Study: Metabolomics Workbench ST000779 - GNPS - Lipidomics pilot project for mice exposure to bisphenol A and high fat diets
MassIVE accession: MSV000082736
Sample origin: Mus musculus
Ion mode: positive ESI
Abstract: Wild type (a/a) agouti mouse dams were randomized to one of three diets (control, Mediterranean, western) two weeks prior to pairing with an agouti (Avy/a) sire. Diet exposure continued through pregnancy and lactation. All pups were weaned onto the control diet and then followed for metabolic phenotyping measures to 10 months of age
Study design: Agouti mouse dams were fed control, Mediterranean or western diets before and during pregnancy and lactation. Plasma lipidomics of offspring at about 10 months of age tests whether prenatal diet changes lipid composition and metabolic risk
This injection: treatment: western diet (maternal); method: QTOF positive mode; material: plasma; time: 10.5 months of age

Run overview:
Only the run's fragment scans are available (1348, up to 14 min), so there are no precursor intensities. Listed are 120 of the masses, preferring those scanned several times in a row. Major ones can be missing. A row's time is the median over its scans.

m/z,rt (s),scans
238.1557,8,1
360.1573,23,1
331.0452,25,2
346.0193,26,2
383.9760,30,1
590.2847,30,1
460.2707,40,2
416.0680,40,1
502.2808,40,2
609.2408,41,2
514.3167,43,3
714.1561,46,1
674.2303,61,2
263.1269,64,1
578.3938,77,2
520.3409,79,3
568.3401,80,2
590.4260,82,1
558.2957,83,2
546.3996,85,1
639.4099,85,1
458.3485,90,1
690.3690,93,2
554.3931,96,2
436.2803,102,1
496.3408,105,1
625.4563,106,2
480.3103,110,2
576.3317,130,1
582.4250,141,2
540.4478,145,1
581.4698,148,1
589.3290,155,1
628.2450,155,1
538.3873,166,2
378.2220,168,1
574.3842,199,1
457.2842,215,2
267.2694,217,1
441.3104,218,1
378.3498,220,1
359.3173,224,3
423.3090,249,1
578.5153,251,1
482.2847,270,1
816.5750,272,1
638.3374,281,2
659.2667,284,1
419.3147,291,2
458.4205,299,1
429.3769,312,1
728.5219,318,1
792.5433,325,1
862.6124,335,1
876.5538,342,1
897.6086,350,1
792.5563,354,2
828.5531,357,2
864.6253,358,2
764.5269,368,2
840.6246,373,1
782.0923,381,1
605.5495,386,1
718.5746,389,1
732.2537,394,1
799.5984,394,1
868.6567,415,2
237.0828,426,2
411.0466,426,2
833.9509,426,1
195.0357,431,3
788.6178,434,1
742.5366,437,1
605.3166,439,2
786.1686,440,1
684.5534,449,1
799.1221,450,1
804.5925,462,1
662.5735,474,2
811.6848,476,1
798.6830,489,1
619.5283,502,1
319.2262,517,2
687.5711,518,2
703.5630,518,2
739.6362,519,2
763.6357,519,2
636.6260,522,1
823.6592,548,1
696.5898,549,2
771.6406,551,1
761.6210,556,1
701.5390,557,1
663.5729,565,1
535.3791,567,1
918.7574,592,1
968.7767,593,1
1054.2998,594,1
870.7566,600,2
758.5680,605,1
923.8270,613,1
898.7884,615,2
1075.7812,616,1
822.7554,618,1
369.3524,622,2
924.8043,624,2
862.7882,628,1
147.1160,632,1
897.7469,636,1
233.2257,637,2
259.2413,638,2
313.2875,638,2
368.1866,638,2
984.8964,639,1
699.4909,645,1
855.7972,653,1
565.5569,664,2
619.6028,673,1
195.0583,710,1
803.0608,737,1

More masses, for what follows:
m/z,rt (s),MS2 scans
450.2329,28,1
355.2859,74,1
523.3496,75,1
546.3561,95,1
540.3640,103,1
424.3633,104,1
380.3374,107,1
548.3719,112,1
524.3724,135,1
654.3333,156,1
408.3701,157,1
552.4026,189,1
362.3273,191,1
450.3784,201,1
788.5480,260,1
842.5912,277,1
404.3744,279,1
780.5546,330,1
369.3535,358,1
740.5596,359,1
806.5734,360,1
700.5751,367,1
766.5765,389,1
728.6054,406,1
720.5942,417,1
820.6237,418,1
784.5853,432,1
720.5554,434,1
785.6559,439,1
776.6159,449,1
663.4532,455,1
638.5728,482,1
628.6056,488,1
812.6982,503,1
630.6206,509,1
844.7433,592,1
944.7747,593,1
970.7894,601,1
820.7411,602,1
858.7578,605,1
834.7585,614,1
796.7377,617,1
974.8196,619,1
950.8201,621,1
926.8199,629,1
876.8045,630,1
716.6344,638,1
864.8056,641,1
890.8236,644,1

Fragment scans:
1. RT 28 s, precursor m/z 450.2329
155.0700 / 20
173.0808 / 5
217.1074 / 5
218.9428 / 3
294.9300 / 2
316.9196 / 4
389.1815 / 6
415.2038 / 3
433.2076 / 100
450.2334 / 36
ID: [M+NH4]+ of C20H32O10, probably 1,4,7,14,17,20-hexaoxacyclohexacosane-8,13,21,26-tetrone, O=C1CCCCC(=O)OCCOCCOC(=O)CCCCC(=O)OCCOCCO1. Estimated probability 0.73.
Assigned peaks: 155.0700 C8H11O3+; 173.0808 C8H13O4+; 217.1074 C10H17O5+; 389.1815 C18H29O9+; 433.2076 C20H33O10+; 450.2334 precursor
Possible structures for C20H32O10 [M+NH4]+ (probability): 1,4,7,14,17,20-hexaoxacyclohexacosane-8,13,21,26-tetrone, O=C1CCCCC(=O)OCCOCCOC(=O)CCCCC(=O)OCCOCCO1 (0.73); none of these (0.27)

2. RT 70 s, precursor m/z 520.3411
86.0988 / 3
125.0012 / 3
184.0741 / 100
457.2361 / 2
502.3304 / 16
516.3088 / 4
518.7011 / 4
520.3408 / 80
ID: Lipid LPC 18:2 (C26H50NO7P, [M+H]+), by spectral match. The chain is known only by its carbons and double bonds.
Assigned peaks: 125.0012 C2H6O4P+; 184.0741 C5H15NO4P+; 502.3304 C26H49NO6P+; 520.3408 precursor

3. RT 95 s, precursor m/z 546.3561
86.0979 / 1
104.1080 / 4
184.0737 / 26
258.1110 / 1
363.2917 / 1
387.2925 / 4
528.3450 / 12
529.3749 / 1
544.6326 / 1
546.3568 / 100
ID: lysophosphatidylcholine; LPC 20:3; C28H52NO7P; [M+H]+.
Assigned peaks: 104.1080 C5H14NO+; 184.0737 C5H15NO4P+; 387.2925 C25H39O3+; 528.3450 C28H51NO6P+; 546.3568 precursor

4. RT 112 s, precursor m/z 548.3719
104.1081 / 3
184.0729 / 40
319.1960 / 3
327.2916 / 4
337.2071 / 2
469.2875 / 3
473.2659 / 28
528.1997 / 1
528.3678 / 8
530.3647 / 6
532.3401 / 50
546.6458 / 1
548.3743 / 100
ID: Fragments are those of a lysophosphatidylcholine. Mass fits LPC 20:2, C28H54NO7P, as [M+H]+.
Assigned peaks: 104.1081 C5H14NO+; 327.2916 C20H39O3+; 530.3647 C28H53NO6P+; 532.3401 C27H51NO7P+; 548.3743 precursor

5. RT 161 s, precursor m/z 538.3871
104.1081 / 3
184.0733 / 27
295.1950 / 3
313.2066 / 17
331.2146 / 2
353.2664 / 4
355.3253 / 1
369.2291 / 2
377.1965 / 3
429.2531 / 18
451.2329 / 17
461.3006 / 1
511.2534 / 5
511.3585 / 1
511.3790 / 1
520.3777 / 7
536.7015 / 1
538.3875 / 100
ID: lysophosphatidylcholine; LPC 19:0; C27H56NO7P; [M+H]+.
Assigned peaks: 104.1081 C5H14NO+; 184.0733 C5H15NO4P+; 511.3790 C26H56O7P+; 520.3777 C27H55NO6P+; 538.3875 precursor

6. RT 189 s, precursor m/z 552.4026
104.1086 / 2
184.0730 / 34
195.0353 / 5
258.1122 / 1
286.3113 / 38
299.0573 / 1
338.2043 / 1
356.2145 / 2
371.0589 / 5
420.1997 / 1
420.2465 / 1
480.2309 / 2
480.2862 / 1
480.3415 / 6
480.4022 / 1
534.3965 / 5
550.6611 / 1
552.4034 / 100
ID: Level 3: LPC 20:0 | C28H58NO7P | [M+H]+.
Assigned peaks: 286.3113 C18H40NO+; 480.3415 C28H49O4P+•; 534.3965 C28H57NO6P+; 552.4034 precursor

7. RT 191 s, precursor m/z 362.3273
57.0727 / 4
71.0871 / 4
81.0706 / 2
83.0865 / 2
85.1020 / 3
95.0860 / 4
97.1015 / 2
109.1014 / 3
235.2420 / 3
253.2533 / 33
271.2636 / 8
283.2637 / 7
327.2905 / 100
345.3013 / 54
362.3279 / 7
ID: Likely the lipid MG 17:0 (C20H40O4, [M+NH4]+). Estimated probability 0.83.
Assigned peaks: 95.0860 C7H11+; 253.2533 C17H33O+; 271.2636 C17H35O2+; 283.2637 C18H35O2+; 327.2905 C20H39O3+; 345.3013 C20H41O4+; 362.3279 precursor

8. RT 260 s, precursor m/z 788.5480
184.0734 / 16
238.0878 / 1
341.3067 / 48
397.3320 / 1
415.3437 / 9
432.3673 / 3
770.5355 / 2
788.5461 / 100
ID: Likely the lipid PS 36:2 (C42H78NO10P, [M+H]+). Estimated probability 0.74.
Assigned peaks: 184.0734 C5H15NO4P+; 341.3067 C21H41O3+; 415.3437 C24H47O5+; 770.5355 C42H77NO9P+; 788.5461 precursor

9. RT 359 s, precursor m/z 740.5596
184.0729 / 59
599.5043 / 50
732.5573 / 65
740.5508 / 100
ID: [M+H]+ of PC O-34:4, C42H78NO7P (rule-based lipid annotation). Only the total of carbons and double bonds is known.
Assigned peaks: 599.5043 C39H67O4+

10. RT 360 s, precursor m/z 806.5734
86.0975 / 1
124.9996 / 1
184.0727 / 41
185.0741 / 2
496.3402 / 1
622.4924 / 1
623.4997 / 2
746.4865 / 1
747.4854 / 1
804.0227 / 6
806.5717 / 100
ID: PC 38:6, C46H80NO8P, [M+H]+; phosphatidylcholine by its class-specific fragments.

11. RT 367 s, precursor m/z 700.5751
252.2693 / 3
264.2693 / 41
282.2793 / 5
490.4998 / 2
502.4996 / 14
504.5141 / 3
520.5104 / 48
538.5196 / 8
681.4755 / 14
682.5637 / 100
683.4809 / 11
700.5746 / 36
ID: The fragments point to hexosylceramide: HexCer 18:1;O2/16:0, C40H77NO8, [M+H]+.
Assigned peaks: 264.2693 C18H34N+; 282.2793 C18H36NO+; 502.4996 C34H64NO+; 520.5104 C34H66NO2+; 538.5196 C34H68NO3+; 682.5637 C40H76NO7+; 700.5746 precursor

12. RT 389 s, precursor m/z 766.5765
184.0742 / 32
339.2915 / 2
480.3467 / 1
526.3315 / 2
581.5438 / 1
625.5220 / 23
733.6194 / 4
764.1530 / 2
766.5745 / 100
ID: Lipid: PC O-36:5 (C44H80NO7P, [M+H]+).
Assigned peaks: 184.0742 C5H15NO4P+; 339.2915 C21H39O3+; 526.3315 C28H49NO6P+; 766.5745 precursor

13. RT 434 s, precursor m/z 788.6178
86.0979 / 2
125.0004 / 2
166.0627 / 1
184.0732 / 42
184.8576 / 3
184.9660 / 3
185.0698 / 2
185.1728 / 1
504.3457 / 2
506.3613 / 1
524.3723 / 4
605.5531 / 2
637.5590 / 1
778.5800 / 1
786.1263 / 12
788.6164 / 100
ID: phosphatidylcholine; PC 36:1; C44H86NO8P; [M+H]+.
Assigned peaks: 184.0732 C5H15NO4P+; 504.3457 C26H51NO6P+; 524.3723 C26H55NO7P+; 788.6164 precursor

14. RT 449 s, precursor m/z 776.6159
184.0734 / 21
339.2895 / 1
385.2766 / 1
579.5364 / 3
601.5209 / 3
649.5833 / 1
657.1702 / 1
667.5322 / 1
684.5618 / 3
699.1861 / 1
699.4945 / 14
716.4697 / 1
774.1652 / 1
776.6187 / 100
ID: phosphatidylcholine; PC 35:0; C43H86NO8P; [M+H]+.
Assigned peaks: 184.0734 C5H15NO4P+; 339.2895 C21H39O3+; 385.2766 C25H37O3+; 579.5364 C37H71O4+; 667.5322 C36H76O8P+; 776.6187 precursor

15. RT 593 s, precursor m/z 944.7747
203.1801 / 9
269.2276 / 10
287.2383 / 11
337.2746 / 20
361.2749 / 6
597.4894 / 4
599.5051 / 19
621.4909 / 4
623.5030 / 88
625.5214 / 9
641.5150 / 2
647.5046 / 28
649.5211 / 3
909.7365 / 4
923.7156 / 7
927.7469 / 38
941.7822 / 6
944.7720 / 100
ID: triacylglycerol; TG 58:10; C61H98O6; [M+NH4]+.
Assigned peaks: 203.1801 C15H23+; 269.2276 C20H29+; 287.2383 C20H31O+; 337.2746 C21H37O3+; 361.2749 C23H37O3+; 597.4894 C39H65O4+; 599.5051 C39H67O4+; 621.4909 C41H65O4+; 623.5030 C41H67O4+; 625.5214 C41H69O4+; 647.5046 C43H67O4+; 909.7365 C61H97O5+; 927.7469 C61H99O6+; 944.7720 precursor

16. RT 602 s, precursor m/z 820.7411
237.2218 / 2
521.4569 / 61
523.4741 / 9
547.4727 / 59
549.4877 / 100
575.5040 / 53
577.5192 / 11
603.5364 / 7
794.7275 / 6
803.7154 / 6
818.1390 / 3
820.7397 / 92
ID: Level 3: TG 48:2 | C51H94O6 | [M+NH4]+. Sum composition; the individual chains are not resolved.
Assigned peaks: 521.4569 C33H61O4+; 523.4741 C33H63O4+; 547.4727 C35H63O4+; 549.4877 C35H65O4+; 575.5040 C37H67O4+; 577.5192 C37H69O4+; 603.5364 C39H71O4+; 794.7275 C49H96NO6+; 803.7154 C51H95O6+; 820.7397 precursor

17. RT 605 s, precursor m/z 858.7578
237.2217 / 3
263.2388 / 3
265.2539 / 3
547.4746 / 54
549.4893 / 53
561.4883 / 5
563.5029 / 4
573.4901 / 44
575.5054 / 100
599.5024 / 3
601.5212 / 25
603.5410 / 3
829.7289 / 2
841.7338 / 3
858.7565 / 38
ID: Lipid: TG 51:4 (C54H96O6, [M+NH4]+). Only the total of carbons and double bonds is known.
Assigned peaks: 547.4746 C35H63O4+; 549.4893 C35H65O4+; 561.4883 C36H65O4+; 573.4901 C37H65O4+; 575.5054 C37H67O4+; 601.5212 C39H69O4+; 858.7565 precursor

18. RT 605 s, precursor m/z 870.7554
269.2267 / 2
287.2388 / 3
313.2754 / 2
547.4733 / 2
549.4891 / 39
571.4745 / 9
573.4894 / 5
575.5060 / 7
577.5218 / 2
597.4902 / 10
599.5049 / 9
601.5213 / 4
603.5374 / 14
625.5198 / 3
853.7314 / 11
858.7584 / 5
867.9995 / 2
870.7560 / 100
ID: [M+NH4]+ of TG 52:5, C55H96O6 (rule-based lipid annotation).
Assigned peaks: 269.2267 C20H29+; 287.2388 C20H31O+; 313.2754 C19H37O3+; 547.4733 C35H63O4+; 549.4891 C35H65O4+; 571.4745 C37H63O4+; 573.4894 C37H65O4+; 575.5060 C37H67O4+; 577.5218 C37H69O4+; 597.4902 C39H65O4+; 599.5049 C39H67O4+; 601.5213 C39H69O4+; 603.5374 C39H71O4+; 625.5198 C41H69O4+; 853.7314 C55H97O6+; 870.7560 precursor

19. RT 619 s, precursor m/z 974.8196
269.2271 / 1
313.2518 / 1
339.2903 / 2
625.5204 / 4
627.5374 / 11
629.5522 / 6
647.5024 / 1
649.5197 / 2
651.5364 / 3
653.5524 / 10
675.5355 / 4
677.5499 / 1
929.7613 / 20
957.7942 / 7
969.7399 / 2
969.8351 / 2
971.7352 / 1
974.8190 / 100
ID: triacylglycerol; TG 60:9; C63H104O6; [M+NH4]+.
Assigned peaks: 339.2903 C21H39O3+; 625.5204 C41H69O4+; 627.5374 C41H71O4+; 629.5522 C41H73O4+; 647.5024 C43H67O4+; 649.5197 C43H69O4+; 651.5364 C43H71O4+; 653.5524 C43H73O4+; 675.5355 C45H71O4+; 677.5499 C45H73O4+; 929.7613 C61H101O6+; 957.7942 C63H105O6+; 974.8190 precursor

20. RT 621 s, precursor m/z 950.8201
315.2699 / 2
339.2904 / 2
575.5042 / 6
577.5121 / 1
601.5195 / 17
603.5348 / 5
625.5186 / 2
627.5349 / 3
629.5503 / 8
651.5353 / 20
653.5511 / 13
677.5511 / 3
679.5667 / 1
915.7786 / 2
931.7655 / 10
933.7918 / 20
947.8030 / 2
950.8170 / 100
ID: triacylglycerol; TG 58:7; C61H104O6; [M+NH4]+.
Assigned peaks: 315.2699 C22H35O+; 339.2904 C21H39O3+; 575.5042 C37H67O4+; 601.5195 C39H69O4+; 603.5348 C39H71O4+; 625.5186 C41H69O4+; 627.5349 C41H71O4+; 629.5503 C41H73O4+; 651.5353 C43H71O4+; 653.5511 C43H73O4+; 677.5511 C45H73O4+; 679.5667 C45H75O4+; 915.7786 C61H103O5+; 933.7918 C61H105O6+; 950.8170 precursor

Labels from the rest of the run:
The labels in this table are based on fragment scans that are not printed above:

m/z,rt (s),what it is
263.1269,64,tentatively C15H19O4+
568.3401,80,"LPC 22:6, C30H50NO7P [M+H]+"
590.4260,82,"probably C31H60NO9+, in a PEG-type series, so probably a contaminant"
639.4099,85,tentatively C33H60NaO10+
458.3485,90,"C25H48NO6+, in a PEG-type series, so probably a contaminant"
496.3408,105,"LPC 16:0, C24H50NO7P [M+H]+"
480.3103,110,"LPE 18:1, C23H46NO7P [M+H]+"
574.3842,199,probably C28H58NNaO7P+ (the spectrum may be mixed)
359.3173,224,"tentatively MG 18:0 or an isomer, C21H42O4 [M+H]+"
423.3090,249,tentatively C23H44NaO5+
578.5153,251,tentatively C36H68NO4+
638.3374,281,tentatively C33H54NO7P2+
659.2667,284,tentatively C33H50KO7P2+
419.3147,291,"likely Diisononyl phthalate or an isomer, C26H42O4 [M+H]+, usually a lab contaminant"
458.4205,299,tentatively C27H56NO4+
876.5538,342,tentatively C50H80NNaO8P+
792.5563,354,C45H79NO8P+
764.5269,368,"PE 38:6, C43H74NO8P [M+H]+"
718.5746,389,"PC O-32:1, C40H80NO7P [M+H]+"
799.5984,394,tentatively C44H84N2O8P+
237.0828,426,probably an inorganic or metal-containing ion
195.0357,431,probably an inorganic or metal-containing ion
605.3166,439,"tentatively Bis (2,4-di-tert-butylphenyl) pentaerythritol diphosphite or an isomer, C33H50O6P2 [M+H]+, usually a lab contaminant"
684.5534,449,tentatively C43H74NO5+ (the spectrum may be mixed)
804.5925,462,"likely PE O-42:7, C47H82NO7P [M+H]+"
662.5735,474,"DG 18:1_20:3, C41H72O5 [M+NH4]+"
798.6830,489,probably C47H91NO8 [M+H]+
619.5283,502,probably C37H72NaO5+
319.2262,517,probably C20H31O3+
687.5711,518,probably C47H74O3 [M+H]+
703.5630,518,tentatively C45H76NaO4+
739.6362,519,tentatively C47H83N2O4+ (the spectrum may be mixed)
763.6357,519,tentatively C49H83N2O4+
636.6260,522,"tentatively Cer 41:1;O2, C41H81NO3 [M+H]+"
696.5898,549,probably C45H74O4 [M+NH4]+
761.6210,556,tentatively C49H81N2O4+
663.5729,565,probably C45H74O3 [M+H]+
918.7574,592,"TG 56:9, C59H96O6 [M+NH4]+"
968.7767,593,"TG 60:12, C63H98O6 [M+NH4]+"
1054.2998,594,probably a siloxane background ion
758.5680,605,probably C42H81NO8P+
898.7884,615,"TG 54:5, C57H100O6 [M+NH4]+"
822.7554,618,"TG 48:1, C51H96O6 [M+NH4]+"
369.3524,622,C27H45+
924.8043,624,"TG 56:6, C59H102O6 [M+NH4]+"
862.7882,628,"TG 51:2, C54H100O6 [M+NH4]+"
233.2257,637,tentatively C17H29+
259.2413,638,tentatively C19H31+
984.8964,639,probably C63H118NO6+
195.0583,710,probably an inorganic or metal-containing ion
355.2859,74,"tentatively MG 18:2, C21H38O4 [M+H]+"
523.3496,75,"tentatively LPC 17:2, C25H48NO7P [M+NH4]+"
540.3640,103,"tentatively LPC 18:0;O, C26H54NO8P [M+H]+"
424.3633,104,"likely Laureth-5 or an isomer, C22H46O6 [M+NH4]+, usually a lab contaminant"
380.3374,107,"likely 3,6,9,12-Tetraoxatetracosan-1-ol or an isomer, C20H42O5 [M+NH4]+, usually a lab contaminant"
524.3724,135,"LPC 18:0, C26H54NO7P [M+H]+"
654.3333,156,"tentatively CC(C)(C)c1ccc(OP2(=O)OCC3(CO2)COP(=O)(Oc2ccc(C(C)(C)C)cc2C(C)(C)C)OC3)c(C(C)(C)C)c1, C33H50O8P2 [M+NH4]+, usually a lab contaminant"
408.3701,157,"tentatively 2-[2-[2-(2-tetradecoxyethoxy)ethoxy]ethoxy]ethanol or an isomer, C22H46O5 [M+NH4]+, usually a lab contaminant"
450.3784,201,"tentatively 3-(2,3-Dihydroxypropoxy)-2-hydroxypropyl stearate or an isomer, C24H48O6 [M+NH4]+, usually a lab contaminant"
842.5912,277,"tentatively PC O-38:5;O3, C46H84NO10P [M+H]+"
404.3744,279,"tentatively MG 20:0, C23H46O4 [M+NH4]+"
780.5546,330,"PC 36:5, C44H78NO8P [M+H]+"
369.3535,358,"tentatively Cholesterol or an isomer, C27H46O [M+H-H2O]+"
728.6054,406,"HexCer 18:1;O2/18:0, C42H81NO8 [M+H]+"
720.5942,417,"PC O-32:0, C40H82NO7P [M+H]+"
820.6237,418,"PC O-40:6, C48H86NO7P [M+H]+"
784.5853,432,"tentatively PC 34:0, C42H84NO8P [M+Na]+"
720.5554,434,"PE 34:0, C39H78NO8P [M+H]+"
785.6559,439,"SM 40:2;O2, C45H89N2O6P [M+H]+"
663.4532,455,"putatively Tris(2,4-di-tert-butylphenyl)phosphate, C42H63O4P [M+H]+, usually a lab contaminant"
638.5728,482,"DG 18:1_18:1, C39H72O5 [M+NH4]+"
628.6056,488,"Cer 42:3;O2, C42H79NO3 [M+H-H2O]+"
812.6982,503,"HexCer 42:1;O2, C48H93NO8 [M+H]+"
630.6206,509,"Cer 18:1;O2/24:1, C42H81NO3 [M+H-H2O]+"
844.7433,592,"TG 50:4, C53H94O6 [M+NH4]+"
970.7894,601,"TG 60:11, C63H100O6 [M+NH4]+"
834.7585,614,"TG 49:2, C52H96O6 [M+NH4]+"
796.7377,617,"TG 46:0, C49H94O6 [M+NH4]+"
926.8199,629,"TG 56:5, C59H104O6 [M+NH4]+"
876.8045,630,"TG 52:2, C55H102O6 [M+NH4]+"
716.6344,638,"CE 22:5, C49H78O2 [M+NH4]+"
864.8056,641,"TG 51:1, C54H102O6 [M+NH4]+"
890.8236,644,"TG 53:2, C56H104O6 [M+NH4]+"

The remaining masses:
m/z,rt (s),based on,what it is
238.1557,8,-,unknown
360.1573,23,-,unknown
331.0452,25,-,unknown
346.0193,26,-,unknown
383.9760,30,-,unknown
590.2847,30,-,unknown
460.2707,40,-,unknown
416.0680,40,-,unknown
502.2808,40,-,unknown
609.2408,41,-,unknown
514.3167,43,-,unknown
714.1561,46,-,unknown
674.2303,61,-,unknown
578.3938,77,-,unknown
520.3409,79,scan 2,"putatively LPC 18:2, C26H50NO7P [M+H]+"
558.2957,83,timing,probably [M+K]+ of the molecule that gives 520.3409 (putatively LPC 18:2)
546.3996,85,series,"probably a PEG-type polymer or detergent, one of a series with steps of C2H4O"
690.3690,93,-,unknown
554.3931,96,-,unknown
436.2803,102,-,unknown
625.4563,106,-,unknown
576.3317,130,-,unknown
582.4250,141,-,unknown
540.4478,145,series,"probably a PEG-type polymer or detergent, one of a series with steps of C2H4O"
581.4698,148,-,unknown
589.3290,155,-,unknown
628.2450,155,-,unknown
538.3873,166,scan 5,"LPC 19:0, C27H56NO7P [M+H]+"
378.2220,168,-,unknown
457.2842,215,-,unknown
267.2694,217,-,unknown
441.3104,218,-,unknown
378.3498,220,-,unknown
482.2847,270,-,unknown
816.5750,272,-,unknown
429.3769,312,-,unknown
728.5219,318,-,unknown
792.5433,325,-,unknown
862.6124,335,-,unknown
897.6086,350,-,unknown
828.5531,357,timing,probably [M+Na]+ of the molecule that gives 806.5734 (PC 38:6)
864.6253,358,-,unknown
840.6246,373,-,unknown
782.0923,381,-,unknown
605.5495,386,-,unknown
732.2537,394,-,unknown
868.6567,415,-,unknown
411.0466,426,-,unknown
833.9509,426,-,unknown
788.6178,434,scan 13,"PC 36:1, C44H86NO8P [M+H]+"
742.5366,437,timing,probably [M+Na]+ of the molecule that gives 720.5554 (PE 34:0)
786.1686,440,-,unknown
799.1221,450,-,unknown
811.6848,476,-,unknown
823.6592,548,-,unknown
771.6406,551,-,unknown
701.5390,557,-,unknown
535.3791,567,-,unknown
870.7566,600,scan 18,"TG 52:5, C55H96O6 [M+NH4]+"
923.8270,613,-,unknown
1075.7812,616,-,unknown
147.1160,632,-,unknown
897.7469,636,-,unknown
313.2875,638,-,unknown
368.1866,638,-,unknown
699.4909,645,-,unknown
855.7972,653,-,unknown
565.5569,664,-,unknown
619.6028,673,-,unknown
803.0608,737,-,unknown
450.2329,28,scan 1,"likely 1,4,7,14,17,20-hexaoxacyclohexacosane-8,13,21,26-tetrone, C20H32O10 [M+NH4]+, usually a lab contaminant"
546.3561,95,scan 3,"LPC 20:3, C28H52NO7P [M+H]+"
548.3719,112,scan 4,"LPC 20:2, C28H54NO7P [M+H]+"
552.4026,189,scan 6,"LPC 20:0, C28H58NO7P [M+H]+"
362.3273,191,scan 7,"likely MG 17:0, C20H40O4 [M+NH4]+"
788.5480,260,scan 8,"likely PS 36:2, C42H78NO10P [M+H]+"
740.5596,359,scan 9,"PC O-34:4, C42H78NO7P [M+H]+"
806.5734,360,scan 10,"PC 38:6, C46H80NO8P [M+H]+"
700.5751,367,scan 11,"HexCer 18:1;O2/16:0, C40H77NO8 [M+H]+"
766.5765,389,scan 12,"PC O-36:5, C44H80NO7P [M+H]+"
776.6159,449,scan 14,"PC 35:0, C43H86NO8P [M+H]+"
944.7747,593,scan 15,"TG 58:10, C61H98O6 [M+NH4]+"
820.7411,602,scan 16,"TG 48:2, C51H94O6 [M+NH4]+"
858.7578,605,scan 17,"TG 51:4, C54H96O6 [M+NH4]+"
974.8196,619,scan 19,"TG 60:9, C63H104O6 [M+NH4]+"
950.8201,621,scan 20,"TG 58:7, C61H104O6 [M+NH4]+"

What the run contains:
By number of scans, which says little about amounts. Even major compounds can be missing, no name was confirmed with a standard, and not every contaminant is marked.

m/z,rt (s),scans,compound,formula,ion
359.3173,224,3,tentatively MG 18:0 or an isomer,C21H42O4,[M+H]+
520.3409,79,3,putatively LPC 18:2,C26H50NO7P,[M+H]+
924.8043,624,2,TG 56:6,C59H102O6,[M+NH4]+
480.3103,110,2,LPE 18:1,C23H46NO7P,[M+H]+
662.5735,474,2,DG 18:1_20:3,C41H72O5,[M+NH4]+
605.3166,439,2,"tentatively Bis (2,4-di-tert-butylphenyl) pentaerythritol diphosphite or an isomer, usually a lab contaminant",C33H50O6P2,[M+H]+
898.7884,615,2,TG 54:5,C57H100O6,[M+NH4]+
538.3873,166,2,LPC 19:0,C27H56NO7P,[M+H]+
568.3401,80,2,LPC 22:6,C30H50NO7P,[M+H]+
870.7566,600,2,TG 52:5,C55H96O6,[M+NH4]+
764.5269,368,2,PE 38:6,C43H74NO8P,[M+H]+
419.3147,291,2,"likely Diisononyl phthalate or an isomer, usually a lab contaminant",C26H42O4,[M+H]+
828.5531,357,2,PC 38:6,C46H80NO8P,probably [M+Na]+
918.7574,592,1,TG 56:9,C59H96O6,[M+NH4]+
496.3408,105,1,LPC 16:0,C24H50NO7P,[M+H]+
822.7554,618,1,TG 48:1,C51H96O6,[M+NH4]+
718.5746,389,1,PC O-32:1,C40H80NO7P,[M+H]+
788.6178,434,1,PC 36:1,C44H86NO8P,[M+H]+
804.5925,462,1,likely PE O-42:7,C47H82NO7P,[M+H]+
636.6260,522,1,tentatively Cer 41:1;O2,C41H81NO3,[M+H]+
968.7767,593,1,TG 60:12,C63H98O6,[M+NH4]+
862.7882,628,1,TG 51:2,C54H100O6,[M+NH4]+
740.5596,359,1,PC O-34:4,C42H78NO7P,[M+H]+
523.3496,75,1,tentatively LPC 17:2,C25H48NO7P,[M+NH4]+
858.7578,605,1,TG 51:4,C54H96O6,[M+NH4]+
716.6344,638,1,CE 22:5,C49H78O2,[M+NH4]+
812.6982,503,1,HexCer 42:1;O2,C48H93NO8,[M+H]+
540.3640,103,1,tentatively LPC 18:0;O,C26H54NO8P,[M+H]+
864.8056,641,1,TG 51:1,C54H102O6,[M+NH4]+
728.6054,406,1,HexCer 18:1;O2/18:0,C42H81NO8,[M+H]+
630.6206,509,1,Cer 18:1;O2/24:1,C42H81NO3,[M+H-H2O]+
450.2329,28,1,"likely 1,4,7,14,17,20-hexaoxacyclohexacosane-8,13,21,26-tetrone, usually a lab contaminant",C20H32O10,[M+NH4]+
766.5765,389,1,PC O-36:5,C44H80NO7P,[M+H]+
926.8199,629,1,TG 56:5,C59H104O6,[M+NH4]+
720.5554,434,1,PE 34:0,C39H78NO8P,[M+H]+
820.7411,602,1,TG 48:2,C51H94O6,[M+NH4]+
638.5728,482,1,DG 18:1_18:1,C39H72O5,[M+NH4]+
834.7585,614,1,TG 49:2,C52H96O6,[M+NH4]+
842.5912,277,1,tentatively PC O-38:5;O3,C46H84NO10P,[M+H]+
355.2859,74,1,tentatively MG 18:2,C21H38O4,[M+H]+
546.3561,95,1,LPC 20:3,C28H52NO7P,[M+H]+
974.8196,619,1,TG 60:9,C63H104O6,[M+NH4]+
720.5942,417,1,PC O-32:0,C40H82NO7P,[M+H]+
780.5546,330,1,PC 36:5,C44H78NO8P,[M+H]+
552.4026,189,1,LPC 20:0,C28H58NO7P,[M+H]+
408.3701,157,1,"tentatively 2-[2-[2-(2-tetradecoxyethoxy)ethoxy]ethoxy]ethanol or an isomer, usually a lab contaminant",C22H46O5,[M+NH4]+
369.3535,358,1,tentatively Cholesterol or an isomer,C27H46O,[M+H-H2O]+
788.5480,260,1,likely PS 36:2,C42H78NO10P,[M+H]+
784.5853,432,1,tentatively PC 34:0,C42H84NO8P,[M+Na]+
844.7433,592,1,TG 50:4,C53H94O6,[M+NH4]+
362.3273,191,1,likely MG 17:0,C20H40O4,[M+NH4]+
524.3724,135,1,LPC 18:0,C26H54NO7P,[M+H]+
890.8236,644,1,TG 53:2,C56H104O6,[M+NH4]+
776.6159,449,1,PC 35:0,C43H86NO8P,[M+H]+
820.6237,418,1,PC O-40:6,C48H86NO7P,[M+H]+
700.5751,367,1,HexCer 18:1;O2/16:0,C40H77NO8,[M+H]+
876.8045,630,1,TG 52:2,C55H102O6,[M+NH4]+
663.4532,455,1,"putatively Tris(2,4-di-tert-butylphenyl)phosphate, usually a lab contaminant",C42H63O4P,[M+H]+
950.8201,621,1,TG 58:7,C61H104O6,[M+NH4]+
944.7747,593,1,TG 58:10,C61H98O6,[M+NH4]+
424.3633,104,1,"likely Laureth-5 or an isomer, usually a lab contaminant",C22H46O6,[M+NH4]+
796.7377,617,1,TG 46:0,C49H94O6,[M+NH4]+
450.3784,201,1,"tentatively 3-(2,3-Dihydroxypropoxy)-2-hydroxypropyl stearate or an isomer, usually a lab contaminant",C24H48O6,[M+NH4]+
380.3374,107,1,"likely 3,6,9,12-Tetraoxatetracosan-1-ol or an isomer, usually a lab contaminant",C20H42O5,[M+NH4]+
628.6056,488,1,Cer 42:3;O2,C42H79NO3,[M+H-H2O]+
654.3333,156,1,"tentatively CC(C)(C)c1ccc(OP2(=O)OCC3(CO2)COP(=O)(Oc2ccc(C(C)(C)C)cc2C(C)(C)C)OC3)c(C(C)(C)C)c1, usually a lab contaminant",C33H50O8P2,[M+NH4]+
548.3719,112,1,LPC 20:2,C28H54NO7P,[M+H]+
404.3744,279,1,tentatively MG 20:0,C23H46O4,[M+NH4]+
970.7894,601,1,TG 60:11,C63H100O6,[M+NH4]+
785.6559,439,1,SM 40:2;O2,C45H89N2O6P,[M+H]+